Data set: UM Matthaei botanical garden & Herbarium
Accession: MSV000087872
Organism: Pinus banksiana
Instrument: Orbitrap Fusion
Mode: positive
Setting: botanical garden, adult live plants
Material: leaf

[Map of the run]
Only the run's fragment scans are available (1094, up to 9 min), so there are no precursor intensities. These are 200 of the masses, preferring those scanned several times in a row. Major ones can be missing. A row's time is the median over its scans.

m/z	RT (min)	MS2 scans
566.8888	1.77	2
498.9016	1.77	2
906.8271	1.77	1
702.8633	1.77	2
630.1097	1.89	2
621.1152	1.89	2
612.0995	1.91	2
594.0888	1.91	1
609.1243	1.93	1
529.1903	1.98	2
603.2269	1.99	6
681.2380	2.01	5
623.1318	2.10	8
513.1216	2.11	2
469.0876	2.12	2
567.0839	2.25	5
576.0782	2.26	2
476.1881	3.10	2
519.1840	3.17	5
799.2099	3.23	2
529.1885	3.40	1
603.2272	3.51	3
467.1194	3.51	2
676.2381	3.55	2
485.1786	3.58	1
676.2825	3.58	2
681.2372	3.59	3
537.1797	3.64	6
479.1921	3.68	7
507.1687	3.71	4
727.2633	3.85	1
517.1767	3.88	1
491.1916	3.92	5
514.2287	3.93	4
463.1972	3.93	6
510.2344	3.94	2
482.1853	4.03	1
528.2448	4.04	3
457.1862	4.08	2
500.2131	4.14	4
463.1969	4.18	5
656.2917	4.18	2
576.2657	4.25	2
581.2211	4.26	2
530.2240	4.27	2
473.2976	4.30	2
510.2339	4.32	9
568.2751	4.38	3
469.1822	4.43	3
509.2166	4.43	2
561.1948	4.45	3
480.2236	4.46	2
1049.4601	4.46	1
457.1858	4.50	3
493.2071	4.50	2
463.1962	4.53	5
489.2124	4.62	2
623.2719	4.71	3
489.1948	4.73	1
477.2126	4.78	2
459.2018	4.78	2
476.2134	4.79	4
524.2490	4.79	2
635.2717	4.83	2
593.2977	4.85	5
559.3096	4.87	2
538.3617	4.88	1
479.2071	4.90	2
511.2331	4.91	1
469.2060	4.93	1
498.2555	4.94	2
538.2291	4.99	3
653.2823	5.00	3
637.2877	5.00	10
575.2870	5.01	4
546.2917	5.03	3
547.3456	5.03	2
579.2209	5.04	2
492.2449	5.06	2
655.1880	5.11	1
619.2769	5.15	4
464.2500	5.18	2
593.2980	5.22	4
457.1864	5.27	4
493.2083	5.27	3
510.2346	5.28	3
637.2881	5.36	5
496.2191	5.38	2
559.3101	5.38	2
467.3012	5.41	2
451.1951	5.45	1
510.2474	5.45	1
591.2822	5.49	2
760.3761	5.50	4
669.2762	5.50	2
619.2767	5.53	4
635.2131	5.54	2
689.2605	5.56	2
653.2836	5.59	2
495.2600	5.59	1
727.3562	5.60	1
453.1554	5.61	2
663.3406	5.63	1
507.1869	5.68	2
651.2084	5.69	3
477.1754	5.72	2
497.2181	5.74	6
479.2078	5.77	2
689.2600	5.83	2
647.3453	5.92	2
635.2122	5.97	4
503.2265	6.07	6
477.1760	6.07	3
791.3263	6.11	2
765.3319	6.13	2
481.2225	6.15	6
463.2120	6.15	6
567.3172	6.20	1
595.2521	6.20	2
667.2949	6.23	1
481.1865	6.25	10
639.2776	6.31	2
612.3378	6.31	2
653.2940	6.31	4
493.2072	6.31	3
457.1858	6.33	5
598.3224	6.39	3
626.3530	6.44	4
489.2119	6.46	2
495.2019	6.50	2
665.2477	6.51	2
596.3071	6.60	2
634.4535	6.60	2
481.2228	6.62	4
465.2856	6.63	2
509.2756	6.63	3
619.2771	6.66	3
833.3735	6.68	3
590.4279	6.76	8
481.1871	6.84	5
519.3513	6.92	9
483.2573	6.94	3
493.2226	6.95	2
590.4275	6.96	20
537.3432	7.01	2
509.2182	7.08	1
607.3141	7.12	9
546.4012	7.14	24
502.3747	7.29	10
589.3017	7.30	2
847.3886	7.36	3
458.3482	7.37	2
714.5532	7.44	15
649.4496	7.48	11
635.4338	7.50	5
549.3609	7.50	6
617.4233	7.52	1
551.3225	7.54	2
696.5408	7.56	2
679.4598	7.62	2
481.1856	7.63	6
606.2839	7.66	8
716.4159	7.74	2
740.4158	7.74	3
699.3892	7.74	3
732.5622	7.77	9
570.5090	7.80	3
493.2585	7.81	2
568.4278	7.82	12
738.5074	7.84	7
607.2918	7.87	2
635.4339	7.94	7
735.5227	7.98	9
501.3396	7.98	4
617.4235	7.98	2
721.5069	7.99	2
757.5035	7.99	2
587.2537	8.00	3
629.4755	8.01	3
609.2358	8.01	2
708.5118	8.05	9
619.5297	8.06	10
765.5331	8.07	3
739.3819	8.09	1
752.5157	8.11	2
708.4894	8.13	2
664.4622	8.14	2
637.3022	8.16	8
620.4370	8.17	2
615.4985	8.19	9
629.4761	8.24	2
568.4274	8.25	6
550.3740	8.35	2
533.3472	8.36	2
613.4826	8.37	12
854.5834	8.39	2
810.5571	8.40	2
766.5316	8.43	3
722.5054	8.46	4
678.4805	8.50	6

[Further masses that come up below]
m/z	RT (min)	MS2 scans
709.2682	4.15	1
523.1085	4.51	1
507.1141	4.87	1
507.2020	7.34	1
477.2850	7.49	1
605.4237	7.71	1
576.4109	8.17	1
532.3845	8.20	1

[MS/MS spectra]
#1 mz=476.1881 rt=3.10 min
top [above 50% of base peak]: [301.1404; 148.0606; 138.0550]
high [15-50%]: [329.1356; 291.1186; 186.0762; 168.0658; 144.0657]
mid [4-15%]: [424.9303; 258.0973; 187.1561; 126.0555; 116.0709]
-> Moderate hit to (anNAM)-Ae, CC(=O)NC1C2OCC(O2)C(O)C1OC(C)C(=O)NC(C)C(=O)NC(CCC(=O)O)C(=O)O; C19H29N3O11 as [M+H]+. The formula is firmer than the structure.
Peaks:
- 116.0709 = C5H10NO2+
- 126.0555 = C6H8NO2+
- 138.0550 = C7H8NO2+
- 144.0657 = C6H10NO3+
- 148.0606 = C5H10NO4+
- 168.0658 = C8H10NO3+
- 186.0762 = C8H12NO4+
- 258.0973 = C11H16NO6+
- 301.1404 = C13H21N2O6+
- 329.1356 = C14H21N2O7+

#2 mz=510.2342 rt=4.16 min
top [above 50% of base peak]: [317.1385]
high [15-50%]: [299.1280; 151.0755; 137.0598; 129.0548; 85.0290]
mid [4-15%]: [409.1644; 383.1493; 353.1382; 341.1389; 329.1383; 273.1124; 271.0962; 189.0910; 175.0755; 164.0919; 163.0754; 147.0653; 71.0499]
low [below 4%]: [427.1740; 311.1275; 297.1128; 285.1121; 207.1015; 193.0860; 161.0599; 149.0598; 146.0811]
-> C25H32O10, [M+NH4]+: Massonianoside B or an isomer (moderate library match). COc1cc(C2Oc3c(O)cc(CCCO)cc3C2CO)ccc1OC1OC(C)C(O)C(O)C1O. Belongs to 2-arylbenzofuran flavonoids.
Peaks:
- 71.0499 = C4H7O+
- 85.0290 = C4H5O2+
- 129.0548 = C6H9O3+
- 137.0598 = C8H9O2+
- 146.0811 = C6H12NO3+
- 147.0653 = C6H11O4+
- 149.0598 = C9H9O2+
- 151.0755 = C9H11O2+
- 161.0599 = C10H9O2+
- 163.0754 = C10H11O2+
- 164.0919 = C6H14NO4+
- 175.0755 = C11H11O2+
- 189.0910 = C12H13O2+
- 193.0860 = C11H13O3+
- 271.0962 = C16H15O4+
- 273.1124 = C16H17O4+
- 285.1121 = C17H17O4+
- 299.1280 = C18H19O4+
- 317.1385 = C18H21O5+

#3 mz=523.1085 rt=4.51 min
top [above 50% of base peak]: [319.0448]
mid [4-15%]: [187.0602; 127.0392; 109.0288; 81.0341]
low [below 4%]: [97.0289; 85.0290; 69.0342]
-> [M+H]+ of C23H22O14; a weak lead is Myricetin 3-(6-acetylgalactoside), CC(=O)OCC1OC(Oc2c(-c3cc(O)c(O)c(O)c3)oc3cc(O)cc(O)c3c2=O)C(O)C(O)C1O or something close to it. Class: Flavonoids.
Peaks:
- 81.0341 = C5H5O+
- 109.0288 = C6H5O2+
- 127.0392 = C6H7O3+
- 187.0602 = C8H11O5+
- 319.0448 = C15H11O8+

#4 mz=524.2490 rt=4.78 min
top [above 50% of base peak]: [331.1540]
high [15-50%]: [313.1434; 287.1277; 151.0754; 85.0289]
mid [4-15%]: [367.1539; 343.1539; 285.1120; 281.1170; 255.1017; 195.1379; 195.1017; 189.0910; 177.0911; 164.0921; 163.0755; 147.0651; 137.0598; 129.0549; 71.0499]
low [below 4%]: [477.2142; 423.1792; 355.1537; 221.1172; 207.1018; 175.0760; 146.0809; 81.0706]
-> Level 3: C26H34O10 | [M+NH4]+ | Icariside E4 or isomer | O(C)c1cc(CCCO)cc2c1OC(c1ccc(OC3OC(C)C(O)C(O)C3O)c(OC)c1)C2CO. Compound class: Phenylpropanoids and polyketides > 2-arylbenzofuran flavonoids.
Peaks:
- 71.0499 = C4H7O+
- 85.0289 = C4H5O2+
- 129.0549 = C6H9O3+
- 137.0598 = C8H9O2+
- 147.0651 = C6H11O4+
- 151.0754 = C9H11O2+
- 163.0755 = C10H11O2+
- 164.0921 = C6H14NO4+
- 175.0760 = C11H11O2+
- 177.0911 = C11H13O2+
- 195.1017 = C11H15O3+
- 207.1018 = C12H15O3+
- 221.1172 = C13H17O3+
- 287.1277 = C17H19O4+
- 313.1434 = C19H21O4+
- 331.1540 = C19H23O5+
- 343.1539 = C20H23O5+
- 423.1792 = C25H27O6+
- 477.2142 = C25H33O9+ (loss of CH5NO)

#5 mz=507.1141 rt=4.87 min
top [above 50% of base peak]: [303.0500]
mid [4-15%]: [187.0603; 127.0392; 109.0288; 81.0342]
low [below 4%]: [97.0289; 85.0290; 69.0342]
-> C23H22O13, seen as [M+H]+. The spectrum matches Quercetin-3-O-glucosyl-6''-acetate, C1(COC(C)=O)OC(Oc2c(-c3ccc(O)c(O)c3)oc3cc(O)cc(O)c3c2=O)C(O)C(O)C1O (MSI level 2). Stereochemistry is not determined. (Phenylpropanoids and polyketides > Flavonoids).
Peaks:
- 81.0342 = C5H5O+
- 109.0288 = C6H5O2+
- 127.0392 = C6H7O3+
- 187.0603 = C8H11O5+
- 303.0500 = C15H11O7+

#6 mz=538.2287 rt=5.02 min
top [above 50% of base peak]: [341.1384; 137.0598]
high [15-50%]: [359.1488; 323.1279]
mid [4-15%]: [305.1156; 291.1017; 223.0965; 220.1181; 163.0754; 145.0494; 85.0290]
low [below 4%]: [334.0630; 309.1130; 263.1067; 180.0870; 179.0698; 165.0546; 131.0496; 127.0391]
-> [M+NH4]+ of C26H32O11; a weak lead is Matairesinoside, COc1cc(CC2COC(=O)C2Cc2ccc(OC3OC(CO)C(O)C(O)C3O)c(OC)c2)ccc1O or something close to it. Class: Lignan glycosides.
Peaks:
- 85.0290 = C4H5O2+
- 137.0598 = C8H9O2+
- 145.0494 = C6H9O4+
- 163.0754 = C10H11O2+
- 220.1181 = C9H18NO5+
- 223.0965 = C12H15O4+
- 291.1017 = C19H15O3+
- 341.1384 = C20H21O5+
- 359.1488 = C20H23O6+

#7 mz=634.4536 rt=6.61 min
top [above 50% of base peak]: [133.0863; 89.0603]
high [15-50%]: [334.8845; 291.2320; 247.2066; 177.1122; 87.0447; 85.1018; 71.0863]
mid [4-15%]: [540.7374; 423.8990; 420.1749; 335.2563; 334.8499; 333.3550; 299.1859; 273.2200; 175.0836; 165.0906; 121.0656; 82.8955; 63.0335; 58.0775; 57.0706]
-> C33H60O10, [M+NH4]+: Nonoxynol-9 or an isomer (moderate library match). CCCCCCCCCc1ccc(OCCOCCOCCOCCOCCOCCOCCOCCOCCO)cc1.
Peaks:
- 57.0706 = C4H9+
- 71.0863 = C5H11+
- 85.1018 = C6H13+
- 87.0447 = C4H7O2+
- 89.0603 = C4H9O2+
- 121.0656 = C8H9O+
- 133.0863 = C6H13O3+
- 165.0906 = C10H13O2+
- 177.1122 = C8H17O4+
- 247.2066 = C17H27O+
- 291.2320 = C19H31O2+

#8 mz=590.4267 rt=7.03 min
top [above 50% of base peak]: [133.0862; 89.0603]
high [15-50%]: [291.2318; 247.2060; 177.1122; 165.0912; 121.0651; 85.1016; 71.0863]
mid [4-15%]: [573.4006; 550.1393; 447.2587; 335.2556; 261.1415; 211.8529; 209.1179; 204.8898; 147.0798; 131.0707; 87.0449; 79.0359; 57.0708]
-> [M+NH4]+ of C31H56O9; a weak lead is CCCCCCCCCc1ccc(OCCOCCOCCOCCOCCOCCOCCOCCO)cc1 or something close to it. Class: Phenol ethers.
Peaks:
- 57.0708 = C4H9+
- 71.0863 = C5H11+
- 85.1016 = C6H13+
- 87.0449 = C4H7O2+
- 121.0651 = C8H9O+
- 131.0707 = C6H11O3+
- 147.0798 = C10H11O+
- 165.0912 = C10H13O2+
- 209.1179 = C12H17O3+
- 247.2060 = C17H27O+
- 291.2318 = C19H31O2+
- 447.2587 = C22H39O9+
- 573.4006 = C31H57O9+ (loss of NH3)
Possible structures for C31H56O9 [M+NH4]+ (probability):
- CCCCCCCCCc1ccc(OCCOCCOCCOCCOCCOCCOCCOCCO)cc1, p=42%
- CCCCCCC(C)(C)c1ccc(OCCOCCOCCOCCOCCOCCOCCOCCO)cc1, p=7%
- CCC(C)CCC(CC)c1ccc(OCCOCCOCCOCCOCCOCCOCCOCCO)cc1, p=3%
- not listed, p=48%

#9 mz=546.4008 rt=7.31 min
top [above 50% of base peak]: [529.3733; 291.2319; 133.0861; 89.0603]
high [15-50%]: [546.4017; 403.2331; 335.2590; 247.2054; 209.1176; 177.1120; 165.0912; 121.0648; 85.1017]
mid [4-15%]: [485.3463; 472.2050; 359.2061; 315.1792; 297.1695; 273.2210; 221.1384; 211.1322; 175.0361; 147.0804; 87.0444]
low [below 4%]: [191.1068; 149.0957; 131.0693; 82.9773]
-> [M+NH4]+ of C29H52O8; a weak lead is CCCCCCCCCc1ccc(OCCOCCOCCOCCOCCOCCOCCO)cc1 or something close to it. Class: Benzene and substituted derivatives.
Peaks:
- 85.1017 = C6H13+
- 87.0444 = C4H7O2+
- 121.0648 = C8H9O+
- 147.0804 = C10H11O+
- 165.0912 = C10H13O2+
- 209.1176 = C12H17O3+
- 211.1322 = C12H19O3+
- 247.2054 = C17H27O+
- 273.2210 = C19H29O+
- 291.2319 = C19H31O2+
- 297.1695 = C16H25O5+
- 315.1792 = C16H27O6+
- 359.2061 = C18H31O7+
- 403.2331 = C20H35O8+
- 485.3463 = C27H49O7+ (loss of C2H7NO)
- 529.3733 = C29H53O8+ (loss of NH3)
- 546.4017 = C29H56NO8+ precursor
Possible structures for C29H52O8 [M+NH4]+ (probability):
- CCCCCCCCCc1ccc(OCCOCCOCCOCCOCCOCCOCCO)cc1, p=22%
- CCCCCCC(C)(C)c1ccc(OCCOCCOCCOCCOCCOCCOCCO)cc1, p=18%
- not listed, p=60%

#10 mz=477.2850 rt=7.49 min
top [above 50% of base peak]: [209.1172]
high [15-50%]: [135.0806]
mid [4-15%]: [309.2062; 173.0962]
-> Likely CCCCOCCOCC(O)COc1ccc(C(C)(C)c2ccc(OCC(O)CO)cc2)cc1 (C27H40O7, [M+H]+). Class: Benzene and substituted derivatives.
Peaks:
- 135.0806 = C9H11O+
- 173.0962 = C12H13O+
- 209.1172 = C12H17O3+
- 309.2062 = C18H29O4+
Possible structures for C27H40O7 [M+H]+ (probability):
- CCCCOCCOCC(O)COc1ccc(C(C)(C)c2ccc(OCC(O)CO)cc2)cc1, p=73%
- not listed, p=27%

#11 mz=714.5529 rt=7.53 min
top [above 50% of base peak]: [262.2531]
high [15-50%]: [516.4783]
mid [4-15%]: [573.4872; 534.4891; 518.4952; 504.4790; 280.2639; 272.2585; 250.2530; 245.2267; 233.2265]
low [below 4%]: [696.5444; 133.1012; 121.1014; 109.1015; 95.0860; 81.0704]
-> A weak lead: HexCer 34:2;O3, C40H75NO9, [M+H]+.
Peaks:
- 233.2265 = C17H29+
- 245.2267 = C18H29+
- 250.2530 = C17H32N+
- 262.2531 = C18H32N+
- 272.2585 = C16H34NO2+
- 280.2639 = C18H34NO+
- 504.4790 = C33H62NO2+
- 516.4783 = C34H62NO2+
- 518.4952 = C34H64NO2+
- 534.4891 = C34H64NO3+
- 573.4872 = C37H65O4+

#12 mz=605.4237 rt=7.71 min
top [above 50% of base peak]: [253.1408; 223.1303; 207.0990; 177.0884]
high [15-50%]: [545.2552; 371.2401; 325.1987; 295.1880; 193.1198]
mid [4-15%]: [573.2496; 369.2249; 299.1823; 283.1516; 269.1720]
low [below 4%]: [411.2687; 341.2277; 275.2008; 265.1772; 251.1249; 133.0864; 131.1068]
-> [M+Na]+ of C30H62O10; a weak lead is Polidocanol, CCCCCCCCCCCCOCCOCCOCCOCCOCCOCCOCCOCCOCCO or something close to it. Another ion of the same compound would help confirm this.
Peaks:
- 269.1720 = C13H26NaO4+
- 299.1823 = C14H28NaO5+
- 371.2401 = C18H36NaO6+

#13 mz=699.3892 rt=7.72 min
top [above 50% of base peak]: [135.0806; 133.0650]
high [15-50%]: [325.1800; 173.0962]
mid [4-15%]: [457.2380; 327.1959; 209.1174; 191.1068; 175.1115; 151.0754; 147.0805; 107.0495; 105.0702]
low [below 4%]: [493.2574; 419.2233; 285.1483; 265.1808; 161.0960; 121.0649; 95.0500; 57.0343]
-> [M+H]+ of C43H54O8; a weak lead is CCCCOCC(O)COc1ccc(C(C)(C)c2ccc(OCC(O)COc3ccc(C(C)(C)c4ccc(OCC5CO5)cc4)cc3)cc2)cc1 or something close to it.
Peaks:
- 105.0702 = C8H9+
- 107.0495 = C7H7O+
- 133.0650 = C9H9O+
- 135.0806 = C9H11O+
- 147.0805 = C10H11O+
- 151.0754 = C9H11O2+
- 173.0962 = C12H13O+
- 175.1115 = C12H15O+
- 191.1068 = C12H15O2+
- 209.1174 = C12H17O3+
- 325.1800 = C21H25O3+
- 327.1959 = C21H27O3+
- 457.2380 = C30H33O4+
Possible structures for C43H54O8 [M+H]+ (probability):
- CCCCOCC(O)COc1ccc(C(C)(C)c2ccc(OCC(O)COc3ccc(C(C)(C)c4ccc(OCC5CO5)cc4)cc3)cc2)cc1, p=40%
- CC(C)COCC(O)COc1ccc(C(C)(C)c2ccc(OCC(O)COc3ccc(C(C)(C)c4ccc(OCC5CO5)cc4)cc3)cc2)cc1, p=12%
- not listed, p=48%

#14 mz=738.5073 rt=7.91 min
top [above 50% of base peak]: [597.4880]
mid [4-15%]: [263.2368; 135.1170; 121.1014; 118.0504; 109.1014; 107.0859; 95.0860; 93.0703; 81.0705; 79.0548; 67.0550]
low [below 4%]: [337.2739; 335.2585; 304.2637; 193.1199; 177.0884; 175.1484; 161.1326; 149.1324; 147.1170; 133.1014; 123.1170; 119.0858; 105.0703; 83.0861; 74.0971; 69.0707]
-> Lipid: PE 36:5 (C41H72NO8P, [M+H]+).
Peaks:
- 67.0550 = C5H7+
- 79.0548 = C6H7+
- 81.0705 = C6H9+
- 93.0703 = C7H9+
- 95.0860 = C7H11+
- 107.0859 = C8H11+
- 109.1014 = C8H13+
- 118.0504 = C4H8NO3+
- 121.1014 = C9H13+
- 135.1170 = C10H15+
- 263.2368 = C18H31O+
- 597.4880 = C39H65O4+

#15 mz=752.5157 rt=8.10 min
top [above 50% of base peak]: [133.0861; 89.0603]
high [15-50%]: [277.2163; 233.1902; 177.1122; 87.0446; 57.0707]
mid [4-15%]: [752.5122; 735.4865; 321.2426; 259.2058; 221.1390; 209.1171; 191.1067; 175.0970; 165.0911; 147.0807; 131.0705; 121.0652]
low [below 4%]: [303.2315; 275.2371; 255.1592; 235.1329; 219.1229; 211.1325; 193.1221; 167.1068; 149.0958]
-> Tentatively CC(C)(C)CC(C)(C)c1ccc(OCCOCCOCCOCCOCCOCCOCCOCCOCCOCCOCCOCCO)cc1 (C38H70O13, [M+NH4]+).
Peaks:
- 57.0707 = C4H9+
- 87.0446 = C4H7O2+
- 89.0603 = C4H9O2+
- 121.0652 = C8H9O+
- 131.0705 = C6H11O3+
- 133.0861 = C6H13O3+
- 147.0807 = C10H11O+
- 165.0911 = C10H13O2+
- 175.0970 = C8H15O4+
- 177.1122 = C8H17O4+
- 191.1067 = C12H15O2+
- 209.1171 = C12H17O3+
- 221.1390 = C10H21O5+
- 233.1902 = C16H25O+
- 259.2058 = C18H27O+
- 277.2163 = C18H29O2+
- 321.2426 = C20H33O3+
- 735.4865 = C38H71O13+ (loss of NH3)
- 752.5122 = C38H74NO13+ precursor
Possible structures for C38H70O13 [M+NH4]+ (probability):
- CC(C)(C)CC(C)(C)c1ccc(OCCOCCOCCOCCOCCOCCOCCOCCOCCOCCOCCOCCO)cc1, p=58%
- CCCCCCCCc1ccc(OCCOCCOCCOCCOCCOCCOCCOCCOCCOCCOCCOCCO)cc1, p=8%
- not listed, p=34%

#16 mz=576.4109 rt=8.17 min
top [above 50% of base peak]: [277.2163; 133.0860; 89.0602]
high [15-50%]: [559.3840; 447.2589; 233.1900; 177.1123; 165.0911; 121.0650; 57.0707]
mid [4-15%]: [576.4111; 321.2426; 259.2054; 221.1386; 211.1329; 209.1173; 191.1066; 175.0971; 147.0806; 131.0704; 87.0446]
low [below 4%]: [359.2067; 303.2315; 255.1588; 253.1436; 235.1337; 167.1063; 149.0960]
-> Tentatively Anapoe-X-114, CC(C)(C)CC(C)(C)c1ccc(OCCOCCOCCOCCOCCOCCOCCOCCO)cc1 (C30H54O9, [M+NH4]+).
Peaks:
- 57.0707 = C4H9+
- 87.0446 = C4H7O2+
- 89.0602 = C4H9O2+
- 121.0650 = C8H9O+
- 131.0704 = C6H11O3+
- 133.0860 = C6H13O3+
- 147.0806 = C10H11O+
- 165.0911 = C10H13O2+
- 175.0971 = C8H15O4+
- 177.1123 = C8H17O4+
- 191.1066 = C12H15O2+
- 209.1173 = C12H17O3+
- 211.1329 = C12H19O3+
- 221.1386 = C10H21O5+
- 233.1900 = C16H25O+
- 259.2054 = C18H27O+
- 277.2163 = C18H29O2+
- 447.2589 = C22H39O9+
- 559.3840 = C30H55O9+ (loss of NH3)
- 576.4111 = C30H58NO9+ precursor
Possible structures for C30H54O9 [M+NH4]+ (probability):
- Anapoe-X-114, CC(C)(C)CC(C)(C)c1ccc(OCCOCCOCCOCCOCCOCCOCCOCCO)cc1, p=54%
- CCCCCCCCc1ccc(OCCOCCOCCOCCOCCOCCOCCOCCO)cc1, p=11%
- not listed, p=35%

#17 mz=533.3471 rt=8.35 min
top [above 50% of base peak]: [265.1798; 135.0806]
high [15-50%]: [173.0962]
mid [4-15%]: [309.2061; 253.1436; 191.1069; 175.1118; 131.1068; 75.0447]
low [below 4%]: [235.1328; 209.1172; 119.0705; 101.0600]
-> Likely CCCCOCCOCC(O)COc1ccc(C(C)(C)c2ccc(OCC(O)COCCCC)cc2)cc1 (C31H48O7, [M+H]+). Class: Benzene and substituted derivatives.
Peaks:
- 75.0447 = C3H7O2+
- 131.1068 = C7H15O2+
- 135.0806 = C9H11O+
- 173.0962 = C12H13O+
- 175.1118 = C12H15O+
- 191.1069 = C12H15O2+
- 253.1436 = C14H21O4+
- 265.1798 = C16H25O3+
- 309.2061 = C18H29O4+
Possible structures for C31H48O7 [M+H]+ (probability):
- CCCCOCCOCC(O)COc1ccc(C(C)(C)c2ccc(OCC(O)COCCCC)cc2)cc1, p=74%
- not listed, p=26%

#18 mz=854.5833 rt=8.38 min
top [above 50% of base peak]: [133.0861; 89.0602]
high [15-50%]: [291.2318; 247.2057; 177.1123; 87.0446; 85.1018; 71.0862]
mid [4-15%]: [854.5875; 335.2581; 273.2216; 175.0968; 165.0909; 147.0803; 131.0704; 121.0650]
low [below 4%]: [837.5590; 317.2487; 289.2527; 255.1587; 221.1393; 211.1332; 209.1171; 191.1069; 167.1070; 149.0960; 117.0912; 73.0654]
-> [M+NH4]+ of C43H80O15; a weak lead is CCCCCCCCCc1ccc(OCCOCCOCCOCCOCCOCCOCCOCCOCCOCCOCCOCCOCCOCCO)cc1 or something close to it. Class: Phenol ethers.
Peaks:
- 71.0862 = C5H11+
- 85.1018 = C6H13+
- 87.0446 = C4H7O2+
- 89.0602 = C4H9O2+
- 121.0650 = C8H9O+
- 131.0704 = C6H11O3+
- 133.0861 = C6H13O3+
- 147.0803 = C10H11O+
- 165.0909 = C10H13O2+
- 175.0968 = C8H15O4+
- 177.1123 = C8H17O4+
- 247.2057 = C17H27O+
- 273.2216 = C19H29O+
- 291.2318 = C19H31O2+
- 335.2581 = C21H35O3+
- 854.5875 = C43H84NO15+ precursor
Possible structures for C43H80O15 [M+NH4]+ (probability):
- CCCCCCCCCc1ccc(OCCOCCOCCOCCOCCOCCOCCOCCOCCOCCOCCOCCOCCOCCO)cc1, p=33%
- CCC(C)CCC(CC)c1ccc(OCCOCCOCCOCCOCCOCCOCCOCCOCCOCCOCCOCCOCCOCCO)cc1, p=6%
- CCCCCCC(C)(C)c1ccc(OCCOCCOCCOCCOCCOCCOCCOCCOCCOCCOCCOCCOCCOCCO)cc1, p=4%
- not listed, p=57%

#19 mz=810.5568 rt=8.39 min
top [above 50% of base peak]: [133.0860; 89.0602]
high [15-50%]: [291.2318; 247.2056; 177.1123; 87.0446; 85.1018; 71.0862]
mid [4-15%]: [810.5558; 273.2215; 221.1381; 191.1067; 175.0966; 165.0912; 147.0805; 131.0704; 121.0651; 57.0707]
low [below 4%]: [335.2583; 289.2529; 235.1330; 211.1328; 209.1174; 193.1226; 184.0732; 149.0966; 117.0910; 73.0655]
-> [M+NH4]+ of C41H76O14; a weak lead is CCCCCCCCCc1ccc(OCCOCCOCCOCCOCCOCCOCCOCCOCCOCCOCCOCCOCCO)cc1 or something close to it.
Peaks:
- 57.0707 = C4H9+
- 71.0862 = C5H11+
- 85.1018 = C6H13+
- 87.0446 = C4H7O2+
- 89.0602 = C4H9O2+
- 121.0651 = C8H9O+
- 131.0704 = C6H11O3+
- 133.0860 = C6H13O3+
- 147.0805 = C10H11O+
- 165.0912 = C10H13O2+
- 175.0966 = C8H15O4+
- 177.1123 = C8H17O4+
- 191.1067 = C12H15O2+
- 221.1381 = C10H21O5+
- 247.2056 = C17H27O+
- 273.2215 = C19H29O+
- 291.2318 = C19H31O2+
- 810.5558 = C41H80NO14+ precursor
Possible structures for C41H76O14 [M+NH4]+ (probability):
- CCCCCCCCCc1ccc(OCCOCCOCCOCCOCCOCCOCCOCCOCCOCCOCCOCCOCCO)cc1, p=23%
- CCCCCCC(C)(C)c1ccc(OCCOCCOCCOCCOCCOCCOCCOCCOCCOCCOCCOCCOCCO)cc1, p=5%
- CCC(C)CCC(CC)c1ccc(OCCOCCOCCOCCOCCOCCOCCOCCOCCOCCOCCOCCOCCO)cc1, p=5%
- CCCCCC(C)(CC)c1ccc(OCCOCCOCCOCCOCCOCCOCCOCCOCCOCCOCCOCCOCCO)cc1, p=3%
- not listed, p=64%

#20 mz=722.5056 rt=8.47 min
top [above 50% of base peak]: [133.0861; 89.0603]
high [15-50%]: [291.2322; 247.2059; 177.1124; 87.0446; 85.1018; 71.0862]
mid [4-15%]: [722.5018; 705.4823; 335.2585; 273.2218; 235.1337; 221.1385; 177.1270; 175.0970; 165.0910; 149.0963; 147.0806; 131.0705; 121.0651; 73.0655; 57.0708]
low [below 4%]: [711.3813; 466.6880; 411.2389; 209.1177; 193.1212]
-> [M+NH4]+ of C37H68O12; a weak lead is CCCCCCCCCc1ccc(OCCOCCOCCOCCOCCOCCOCCOCCOCCOCCOCCO)cc1 or something close to it. Class: Phenol ethers.
Peaks:
- 57.0708 = C4H9+
- 71.0862 = C5H11+
- 73.0655 = C4H9O+
- 85.1018 = C6H13+
- 87.0446 = C4H7O2+
- 89.0603 = C4H9O2+
- 121.0651 = C8H9O+
- 131.0705 = C6H11O3+
- 133.0861 = C6H13O3+
- 147.0806 = C10H11O+
- 149.0963 = C10H13O+
- 165.0910 = C10H13O2+
- 175.0970 = C8H15O4+
- 177.1124 = C8H17O4+
- 177.1270 = C12H17O+
- 221.1385 = C10H21O5+
- 235.1337 = C14H19O3+
- 247.2059 = C17H27O+
- 273.2218 = C19H29O+
- 291.2322 = C19H31O2+
- 335.2585 = C21H35O3+
- 705.4823 = C37H69O12+ (loss of NH3)
- 722.5018 = C37H72NO12+ precursor
Possible structures for C37H68O12 [M+NH4]+ (probability):
- CCCCCCCCCc1ccc(OCCOCCOCCOCCOCCOCCOCCOCCOCCOCCOCCO)cc1, p=37%
- CCCCCCC(C)(C)c1ccc(OCCOCCOCCOCCOCCOCCOCCOCCOCCOCCOCCO)cc1, p=11%
- CCC(C)CCC(CC)c1ccc(OCCOCCOCCOCCOCCOCCOCCOCCOCCOCCOCCO)cc1, p=6%
- not listed, p=46%

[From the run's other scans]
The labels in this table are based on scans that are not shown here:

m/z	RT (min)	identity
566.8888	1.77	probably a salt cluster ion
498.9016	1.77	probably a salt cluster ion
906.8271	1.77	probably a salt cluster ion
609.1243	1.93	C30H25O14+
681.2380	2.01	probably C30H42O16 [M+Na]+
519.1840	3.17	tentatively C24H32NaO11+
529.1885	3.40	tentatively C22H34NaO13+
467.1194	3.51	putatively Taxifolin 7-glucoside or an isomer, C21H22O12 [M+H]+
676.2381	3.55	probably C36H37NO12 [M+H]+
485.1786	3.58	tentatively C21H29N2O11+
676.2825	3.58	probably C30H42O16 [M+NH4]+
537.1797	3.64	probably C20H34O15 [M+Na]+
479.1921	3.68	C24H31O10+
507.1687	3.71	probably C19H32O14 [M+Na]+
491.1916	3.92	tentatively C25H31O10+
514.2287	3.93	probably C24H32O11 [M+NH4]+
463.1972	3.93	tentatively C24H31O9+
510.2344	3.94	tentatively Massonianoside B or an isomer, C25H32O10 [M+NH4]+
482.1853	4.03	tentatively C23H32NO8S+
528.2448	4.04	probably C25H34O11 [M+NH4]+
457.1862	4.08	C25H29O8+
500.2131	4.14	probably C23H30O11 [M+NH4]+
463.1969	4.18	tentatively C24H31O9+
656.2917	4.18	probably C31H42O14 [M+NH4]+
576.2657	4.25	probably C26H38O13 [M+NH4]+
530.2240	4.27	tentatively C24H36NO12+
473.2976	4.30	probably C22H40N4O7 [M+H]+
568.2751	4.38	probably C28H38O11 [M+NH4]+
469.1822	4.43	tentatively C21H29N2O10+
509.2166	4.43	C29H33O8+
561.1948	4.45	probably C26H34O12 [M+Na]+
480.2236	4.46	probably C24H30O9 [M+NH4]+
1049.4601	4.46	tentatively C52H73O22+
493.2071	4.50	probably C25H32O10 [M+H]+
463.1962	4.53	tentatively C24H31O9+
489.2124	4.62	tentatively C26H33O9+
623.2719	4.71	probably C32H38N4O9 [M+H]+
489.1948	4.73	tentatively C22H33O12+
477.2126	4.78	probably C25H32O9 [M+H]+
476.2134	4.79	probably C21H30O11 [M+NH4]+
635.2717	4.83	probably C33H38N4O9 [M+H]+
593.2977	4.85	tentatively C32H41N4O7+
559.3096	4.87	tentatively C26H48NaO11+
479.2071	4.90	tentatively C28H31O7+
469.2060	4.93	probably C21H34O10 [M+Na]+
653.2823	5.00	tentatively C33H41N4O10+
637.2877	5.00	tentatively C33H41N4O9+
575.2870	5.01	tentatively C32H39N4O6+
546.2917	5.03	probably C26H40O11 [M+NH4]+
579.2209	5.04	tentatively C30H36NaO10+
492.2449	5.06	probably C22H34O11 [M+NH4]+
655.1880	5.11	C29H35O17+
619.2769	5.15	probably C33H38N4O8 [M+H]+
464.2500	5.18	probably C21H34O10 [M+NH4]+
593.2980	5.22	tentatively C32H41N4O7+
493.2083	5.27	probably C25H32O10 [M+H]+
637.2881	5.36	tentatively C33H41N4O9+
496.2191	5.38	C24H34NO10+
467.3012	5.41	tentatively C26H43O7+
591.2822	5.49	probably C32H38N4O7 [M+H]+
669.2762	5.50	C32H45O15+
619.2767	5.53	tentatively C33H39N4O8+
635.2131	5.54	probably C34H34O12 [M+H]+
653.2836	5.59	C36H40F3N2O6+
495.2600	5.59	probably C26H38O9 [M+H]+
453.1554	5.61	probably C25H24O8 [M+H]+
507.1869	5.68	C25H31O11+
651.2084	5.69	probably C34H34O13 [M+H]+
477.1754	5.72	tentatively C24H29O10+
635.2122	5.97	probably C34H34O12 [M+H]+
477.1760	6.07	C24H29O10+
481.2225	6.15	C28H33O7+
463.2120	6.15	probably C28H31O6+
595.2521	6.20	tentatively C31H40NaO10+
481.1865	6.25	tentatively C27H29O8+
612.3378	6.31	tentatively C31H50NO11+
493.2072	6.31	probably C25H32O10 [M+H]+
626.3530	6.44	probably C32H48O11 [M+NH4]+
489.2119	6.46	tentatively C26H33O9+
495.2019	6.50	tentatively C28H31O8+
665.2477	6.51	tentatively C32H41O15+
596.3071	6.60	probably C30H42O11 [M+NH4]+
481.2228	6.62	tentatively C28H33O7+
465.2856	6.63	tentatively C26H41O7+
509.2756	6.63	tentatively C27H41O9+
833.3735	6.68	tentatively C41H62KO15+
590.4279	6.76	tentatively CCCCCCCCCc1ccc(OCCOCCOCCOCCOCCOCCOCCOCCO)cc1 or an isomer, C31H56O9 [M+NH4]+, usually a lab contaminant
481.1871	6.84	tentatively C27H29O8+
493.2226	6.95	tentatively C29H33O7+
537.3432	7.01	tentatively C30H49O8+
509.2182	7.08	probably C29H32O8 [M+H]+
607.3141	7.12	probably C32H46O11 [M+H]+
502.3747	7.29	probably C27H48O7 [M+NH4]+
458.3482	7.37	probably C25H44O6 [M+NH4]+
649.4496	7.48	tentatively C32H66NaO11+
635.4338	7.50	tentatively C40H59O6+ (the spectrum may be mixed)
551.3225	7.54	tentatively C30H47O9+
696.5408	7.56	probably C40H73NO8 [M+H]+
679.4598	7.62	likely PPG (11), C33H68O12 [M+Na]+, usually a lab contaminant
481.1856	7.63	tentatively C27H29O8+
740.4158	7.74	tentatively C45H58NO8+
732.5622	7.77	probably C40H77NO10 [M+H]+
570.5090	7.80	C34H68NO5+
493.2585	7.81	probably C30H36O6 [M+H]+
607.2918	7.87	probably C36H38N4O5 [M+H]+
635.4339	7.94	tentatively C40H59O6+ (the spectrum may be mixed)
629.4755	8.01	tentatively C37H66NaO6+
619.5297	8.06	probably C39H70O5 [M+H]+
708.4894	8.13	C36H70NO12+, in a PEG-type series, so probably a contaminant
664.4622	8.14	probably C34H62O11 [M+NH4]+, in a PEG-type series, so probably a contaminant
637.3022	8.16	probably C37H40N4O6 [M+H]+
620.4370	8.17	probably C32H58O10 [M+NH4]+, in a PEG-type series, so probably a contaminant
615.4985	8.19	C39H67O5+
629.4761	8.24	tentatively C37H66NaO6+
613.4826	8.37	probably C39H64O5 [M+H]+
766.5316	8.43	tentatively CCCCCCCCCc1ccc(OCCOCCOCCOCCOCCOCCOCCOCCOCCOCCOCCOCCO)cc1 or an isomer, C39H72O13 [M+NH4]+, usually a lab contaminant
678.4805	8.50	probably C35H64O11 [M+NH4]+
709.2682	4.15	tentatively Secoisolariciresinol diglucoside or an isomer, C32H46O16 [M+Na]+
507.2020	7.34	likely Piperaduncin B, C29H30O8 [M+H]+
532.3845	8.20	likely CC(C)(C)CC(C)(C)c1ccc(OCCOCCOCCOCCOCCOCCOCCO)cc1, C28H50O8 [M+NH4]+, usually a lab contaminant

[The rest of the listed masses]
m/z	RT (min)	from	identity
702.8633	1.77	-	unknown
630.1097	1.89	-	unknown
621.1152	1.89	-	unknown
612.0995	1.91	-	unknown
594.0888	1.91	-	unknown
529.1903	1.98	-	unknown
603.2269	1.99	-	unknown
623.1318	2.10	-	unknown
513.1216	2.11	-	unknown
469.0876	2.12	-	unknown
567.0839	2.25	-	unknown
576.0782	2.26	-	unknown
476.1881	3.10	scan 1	tentatively (anNAM)-Ae or an isomer, C19H29N3O11 [M+H]+
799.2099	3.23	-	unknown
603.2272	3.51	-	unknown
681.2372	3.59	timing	probably [M+Na]+ of the molecule that gives 676.2825 (C30H42O16)
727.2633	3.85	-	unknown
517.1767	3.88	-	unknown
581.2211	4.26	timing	probably [M+Na]+ of the molecule that gives 576.2657 (C26H38O13)
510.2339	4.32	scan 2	tentatively Massonianoside B or an isomer, C25H32O10 [M+NH4]+
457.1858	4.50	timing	probably [M+H-2H2O]+ of the molecule that gives 493.2071 (C25H32O10)
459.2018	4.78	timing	probably [M+H-H2O]+ of the molecule that gives 477.2126 (C25H32O9)
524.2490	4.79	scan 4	tentatively Icariside E4 or an isomer, C26H34O10 [M+NH4]+
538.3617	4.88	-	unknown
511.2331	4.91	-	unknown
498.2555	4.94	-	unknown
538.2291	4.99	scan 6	tentatively Matairesinoside or an isomer, C26H32O11 [M+NH4]+
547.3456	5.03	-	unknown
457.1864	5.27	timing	probably [M+H-2H2O]+ of the molecule that gives 493.2083 (C25H32O10)
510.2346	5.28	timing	probably [M+NH4]+ of the molecule that gives 493.2083 (C25H32O10)
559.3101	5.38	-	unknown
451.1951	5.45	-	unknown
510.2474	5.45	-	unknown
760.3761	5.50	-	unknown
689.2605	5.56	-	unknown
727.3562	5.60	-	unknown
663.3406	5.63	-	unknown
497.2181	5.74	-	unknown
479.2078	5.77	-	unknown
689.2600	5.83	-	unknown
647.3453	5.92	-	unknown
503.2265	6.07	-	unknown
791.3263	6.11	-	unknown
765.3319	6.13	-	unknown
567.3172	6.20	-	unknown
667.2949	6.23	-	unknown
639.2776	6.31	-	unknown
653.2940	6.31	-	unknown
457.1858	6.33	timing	probably [M+H-2H2O]+ of the molecule that gives 493.2072 (C25H32O10)
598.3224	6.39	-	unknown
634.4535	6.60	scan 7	tentatively Nonoxynol-9 or an isomer, C33H60O10 [M+NH4]+, usually a lab contaminant
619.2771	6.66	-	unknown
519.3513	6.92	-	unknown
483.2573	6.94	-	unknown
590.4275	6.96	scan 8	tentatively CCCCCCCCCc1ccc(OCCOCCOCCOCCOCCOCCOCCOCCO)cc1 or an isomer, C31H56O9 [M+NH4]+, usually a lab contaminant
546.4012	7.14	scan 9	tentatively CCCCCCCCCc1ccc(OCCOCCOCCOCCOCCOCCOCCO)cc1 or an isomer, C29H52O8 [M+NH4]+, usually a lab contaminant
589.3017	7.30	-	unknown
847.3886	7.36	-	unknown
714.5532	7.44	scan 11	tentatively HexCer 34:2;O3, C40H75NO9 [M+H]+
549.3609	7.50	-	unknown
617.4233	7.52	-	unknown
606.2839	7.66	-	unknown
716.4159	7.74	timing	probably [M+NH4]+ of the molecule that gives 699.3892 (C43H54O8)
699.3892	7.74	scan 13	tentatively CCCCOCC(O)COc1ccc(C(C)(C)c2ccc(OCC(O)COc3ccc(C(C)(C)c4ccc(OCC5CO5)cc4)cc3)cc2)cc1 or an isomer, C43H54O8 [M+H]+
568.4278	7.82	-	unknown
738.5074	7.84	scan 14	PE 36:5, C41H72NO8P [M+H]+
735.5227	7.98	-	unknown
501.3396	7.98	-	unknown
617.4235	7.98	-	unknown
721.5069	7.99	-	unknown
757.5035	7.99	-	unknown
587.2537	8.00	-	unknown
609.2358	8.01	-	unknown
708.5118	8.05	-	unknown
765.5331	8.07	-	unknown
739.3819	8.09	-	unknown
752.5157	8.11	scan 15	tentatively CC(C)(C)CC(C)(C)c1ccc(OCCOCCOCCOCCOCCOCCOCCOCCOCCOCCOCCOCCO)cc1, C38H70O13 [M+NH4]+, usually a lab contaminant
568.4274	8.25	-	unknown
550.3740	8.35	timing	probably [M+NH4]+ of the molecule that gives 533.3472 (C31H48O7), usually a lab contaminant
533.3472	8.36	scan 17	likely CCCCOCCOCC(O)COc1ccc(C(C)(C)c2ccc(OCC(O)COCCCC)cc2)cc1, C31H48O7 [M+H]+, usually a lab contaminant
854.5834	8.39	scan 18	tentatively CCCCCCCCCc1ccc(OCCOCCOCCOCCOCCOCCOCCOCCOCCOCCOCCOCCOCCOCCO)cc1 or an isomer, C43H80O15 [M+NH4]+, usually a lab contaminant
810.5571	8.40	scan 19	tentatively CCCCCCCCCc1ccc(OCCOCCOCCOCCOCCOCCOCCOCCOCCOCCOCCOCCOCCO)cc1 or an isomer, C41H76O14 [M+NH4]+, usually a lab contaminant
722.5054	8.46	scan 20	tentatively CCCCCCCCCc1ccc(OCCOCCOCCOCCOCCOCCOCCOCCOCCOCCOCCO)cc1 or an isomer, C37H68O12 [M+NH4]+, usually a lab contaminant
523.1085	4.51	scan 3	tentatively Myricetin 3-(6-acetylgalactoside) or an isomer, C23H22O14 [M+H]+
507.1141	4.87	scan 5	putatively Quercetin-3-O-glucosyl-6''-acetate or an isomer, C23H22O13 [M+H]+
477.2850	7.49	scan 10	likely CCCCOCCOCC(O)COc1ccc(C(C)(C)c2ccc(OCC(O)CO)cc2)cc1, C27H40O7 [M+H]+, usually a lab contaminant
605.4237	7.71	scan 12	tentatively Polidocanol or an isomer, C30H62O10 [M+Na]+, usually a lab contaminant
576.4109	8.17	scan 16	tentatively Anapoe-X-114, C30H54O9 [M+NH4]+, usually a lab contaminant

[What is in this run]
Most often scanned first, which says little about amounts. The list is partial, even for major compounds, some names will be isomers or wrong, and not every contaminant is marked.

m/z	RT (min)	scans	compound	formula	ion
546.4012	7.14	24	tentatively CCCCCCCCCc1ccc(OCCOCCOCCOCCOCCOCCOCCO)cc1 or an isomer, usually a lab contaminant	C29H52O8	[M+NH4]+
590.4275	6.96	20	tentatively CCCCCCCCCc1ccc(OCCOCCOCCOCCOCCOCCOCCOCCO)cc1 or an isomer, usually a lab contaminant	C31H56O9	[M+NH4]+
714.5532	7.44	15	tentatively HexCer 34:2;O3	C40H75NO9	[M+H]+
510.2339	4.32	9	tentatively Massonianoside B or an isomer	C25H32O10	[M+NH4]+
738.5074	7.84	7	PE 36:5	C41H72NO8P	[M+H]+
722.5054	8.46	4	tentatively CCCCCCCCCc1ccc(OCCOCCOCCOCCOCCOCCOCCOCCOCCOCCOCCO)cc1 or an isomer, usually a lab contaminant	C37H68O12	[M+NH4]+
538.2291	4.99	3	tentatively Matairesinoside or an isomer	C26H32O11	[M+NH4]+
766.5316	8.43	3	tentatively CCCCCCCCCc1ccc(OCCOCCOCCOCCOCCOCCOCCOCCOCCOCCOCCOCCO)cc1 or an isomer, usually a lab contaminant	C39H72O13	[M+NH4]+
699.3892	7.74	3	tentatively CCCCOCC(O)COc1ccc(C(C)(C)c2ccc(OCC(O)COc3ccc(C(C)(C)c4ccc(OCC5CO5)cc4)cc3)cc2)cc1 or an isomer	C43H54O8	[M+H]+
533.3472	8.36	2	likely CCCCOCCOCC(O)COc1ccc(C(C)(C)c2ccc(OCC(O)COCCCC)cc2)cc1, usually a lab contaminant	C31H48O7	[M+H]+
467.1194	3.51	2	putatively Taxifolin 7-glucoside or an isomer	C21H22O12	[M+H]+
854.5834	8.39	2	tentatively CCCCCCCCCc1ccc(OCCOCCOCCOCCOCCOCCOCCOCCOCCOCCOCCOCCOCCOCCO)cc1 or an isomer, usually a lab contaminant	C43H80O15	[M+NH4]+
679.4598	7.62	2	likely PPG (11), usually a lab contaminant	C33H68O12	[M+Na]+
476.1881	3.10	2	tentatively (anNAM)-Ae or an isomer	C19H29N3O11	[M+H]+
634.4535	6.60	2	tentatively Nonoxynol-9 or an isomer, usually a lab contaminant	C33H60O10	[M+NH4]+
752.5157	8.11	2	tentatively CC(C)(C)CC(C)(C)c1ccc(OCCOCCOCCOCCOCCOCCOCCOCCOCCOCCOCCOCCO)cc1, usually a lab contaminant	C38H70O13	[M+NH4]+
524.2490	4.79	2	tentatively Icariside E4 or an isomer	C26H34O10	[M+NH4]+
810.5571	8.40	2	tentatively CCCCCCCCCc1ccc(OCCOCCOCCOCCOCCOCCOCCOCCOCCOCCOCCOCCOCCO)cc1 or an isomer, usually a lab contaminant	C41H76O14	[M+NH4]+
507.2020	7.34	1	likely Piperaduncin B	C29H30O8	[M+H]+
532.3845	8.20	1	likely CC(C)(C)CC(C)(C)c1ccc(OCCOCCOCCOCCOCCOCCOCCO)cc1, usually a lab contaminant	C28H50O8	[M+NH4]+
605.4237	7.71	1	tentatively Polidocanol or an isomer, usually a lab contaminant	C30H62O10	[M+Na]+
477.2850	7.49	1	likely CCCCOCCOCC(O)COc1ccc(C(C)(C)c2ccc(OCC(O)CO)cc2)cc1, usually a lab contaminant	C27H40O7	[M+H]+
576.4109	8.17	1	tentatively Anapoe-X-114, usually a lab contaminant	C30H54O9	[M+NH4]+
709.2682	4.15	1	tentatively Secoisolariciresinol diglucoside or an isomer	C32H46O16	[M+Na]+
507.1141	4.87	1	putatively Quercetin-3-O-glucosyl-6''-acetate or an isomer	C23H22O13	[M+H]+
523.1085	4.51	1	tentatively Myricetin 3-(6-acetylgalactoside) or an isomer	C23H22O14	[M+H]+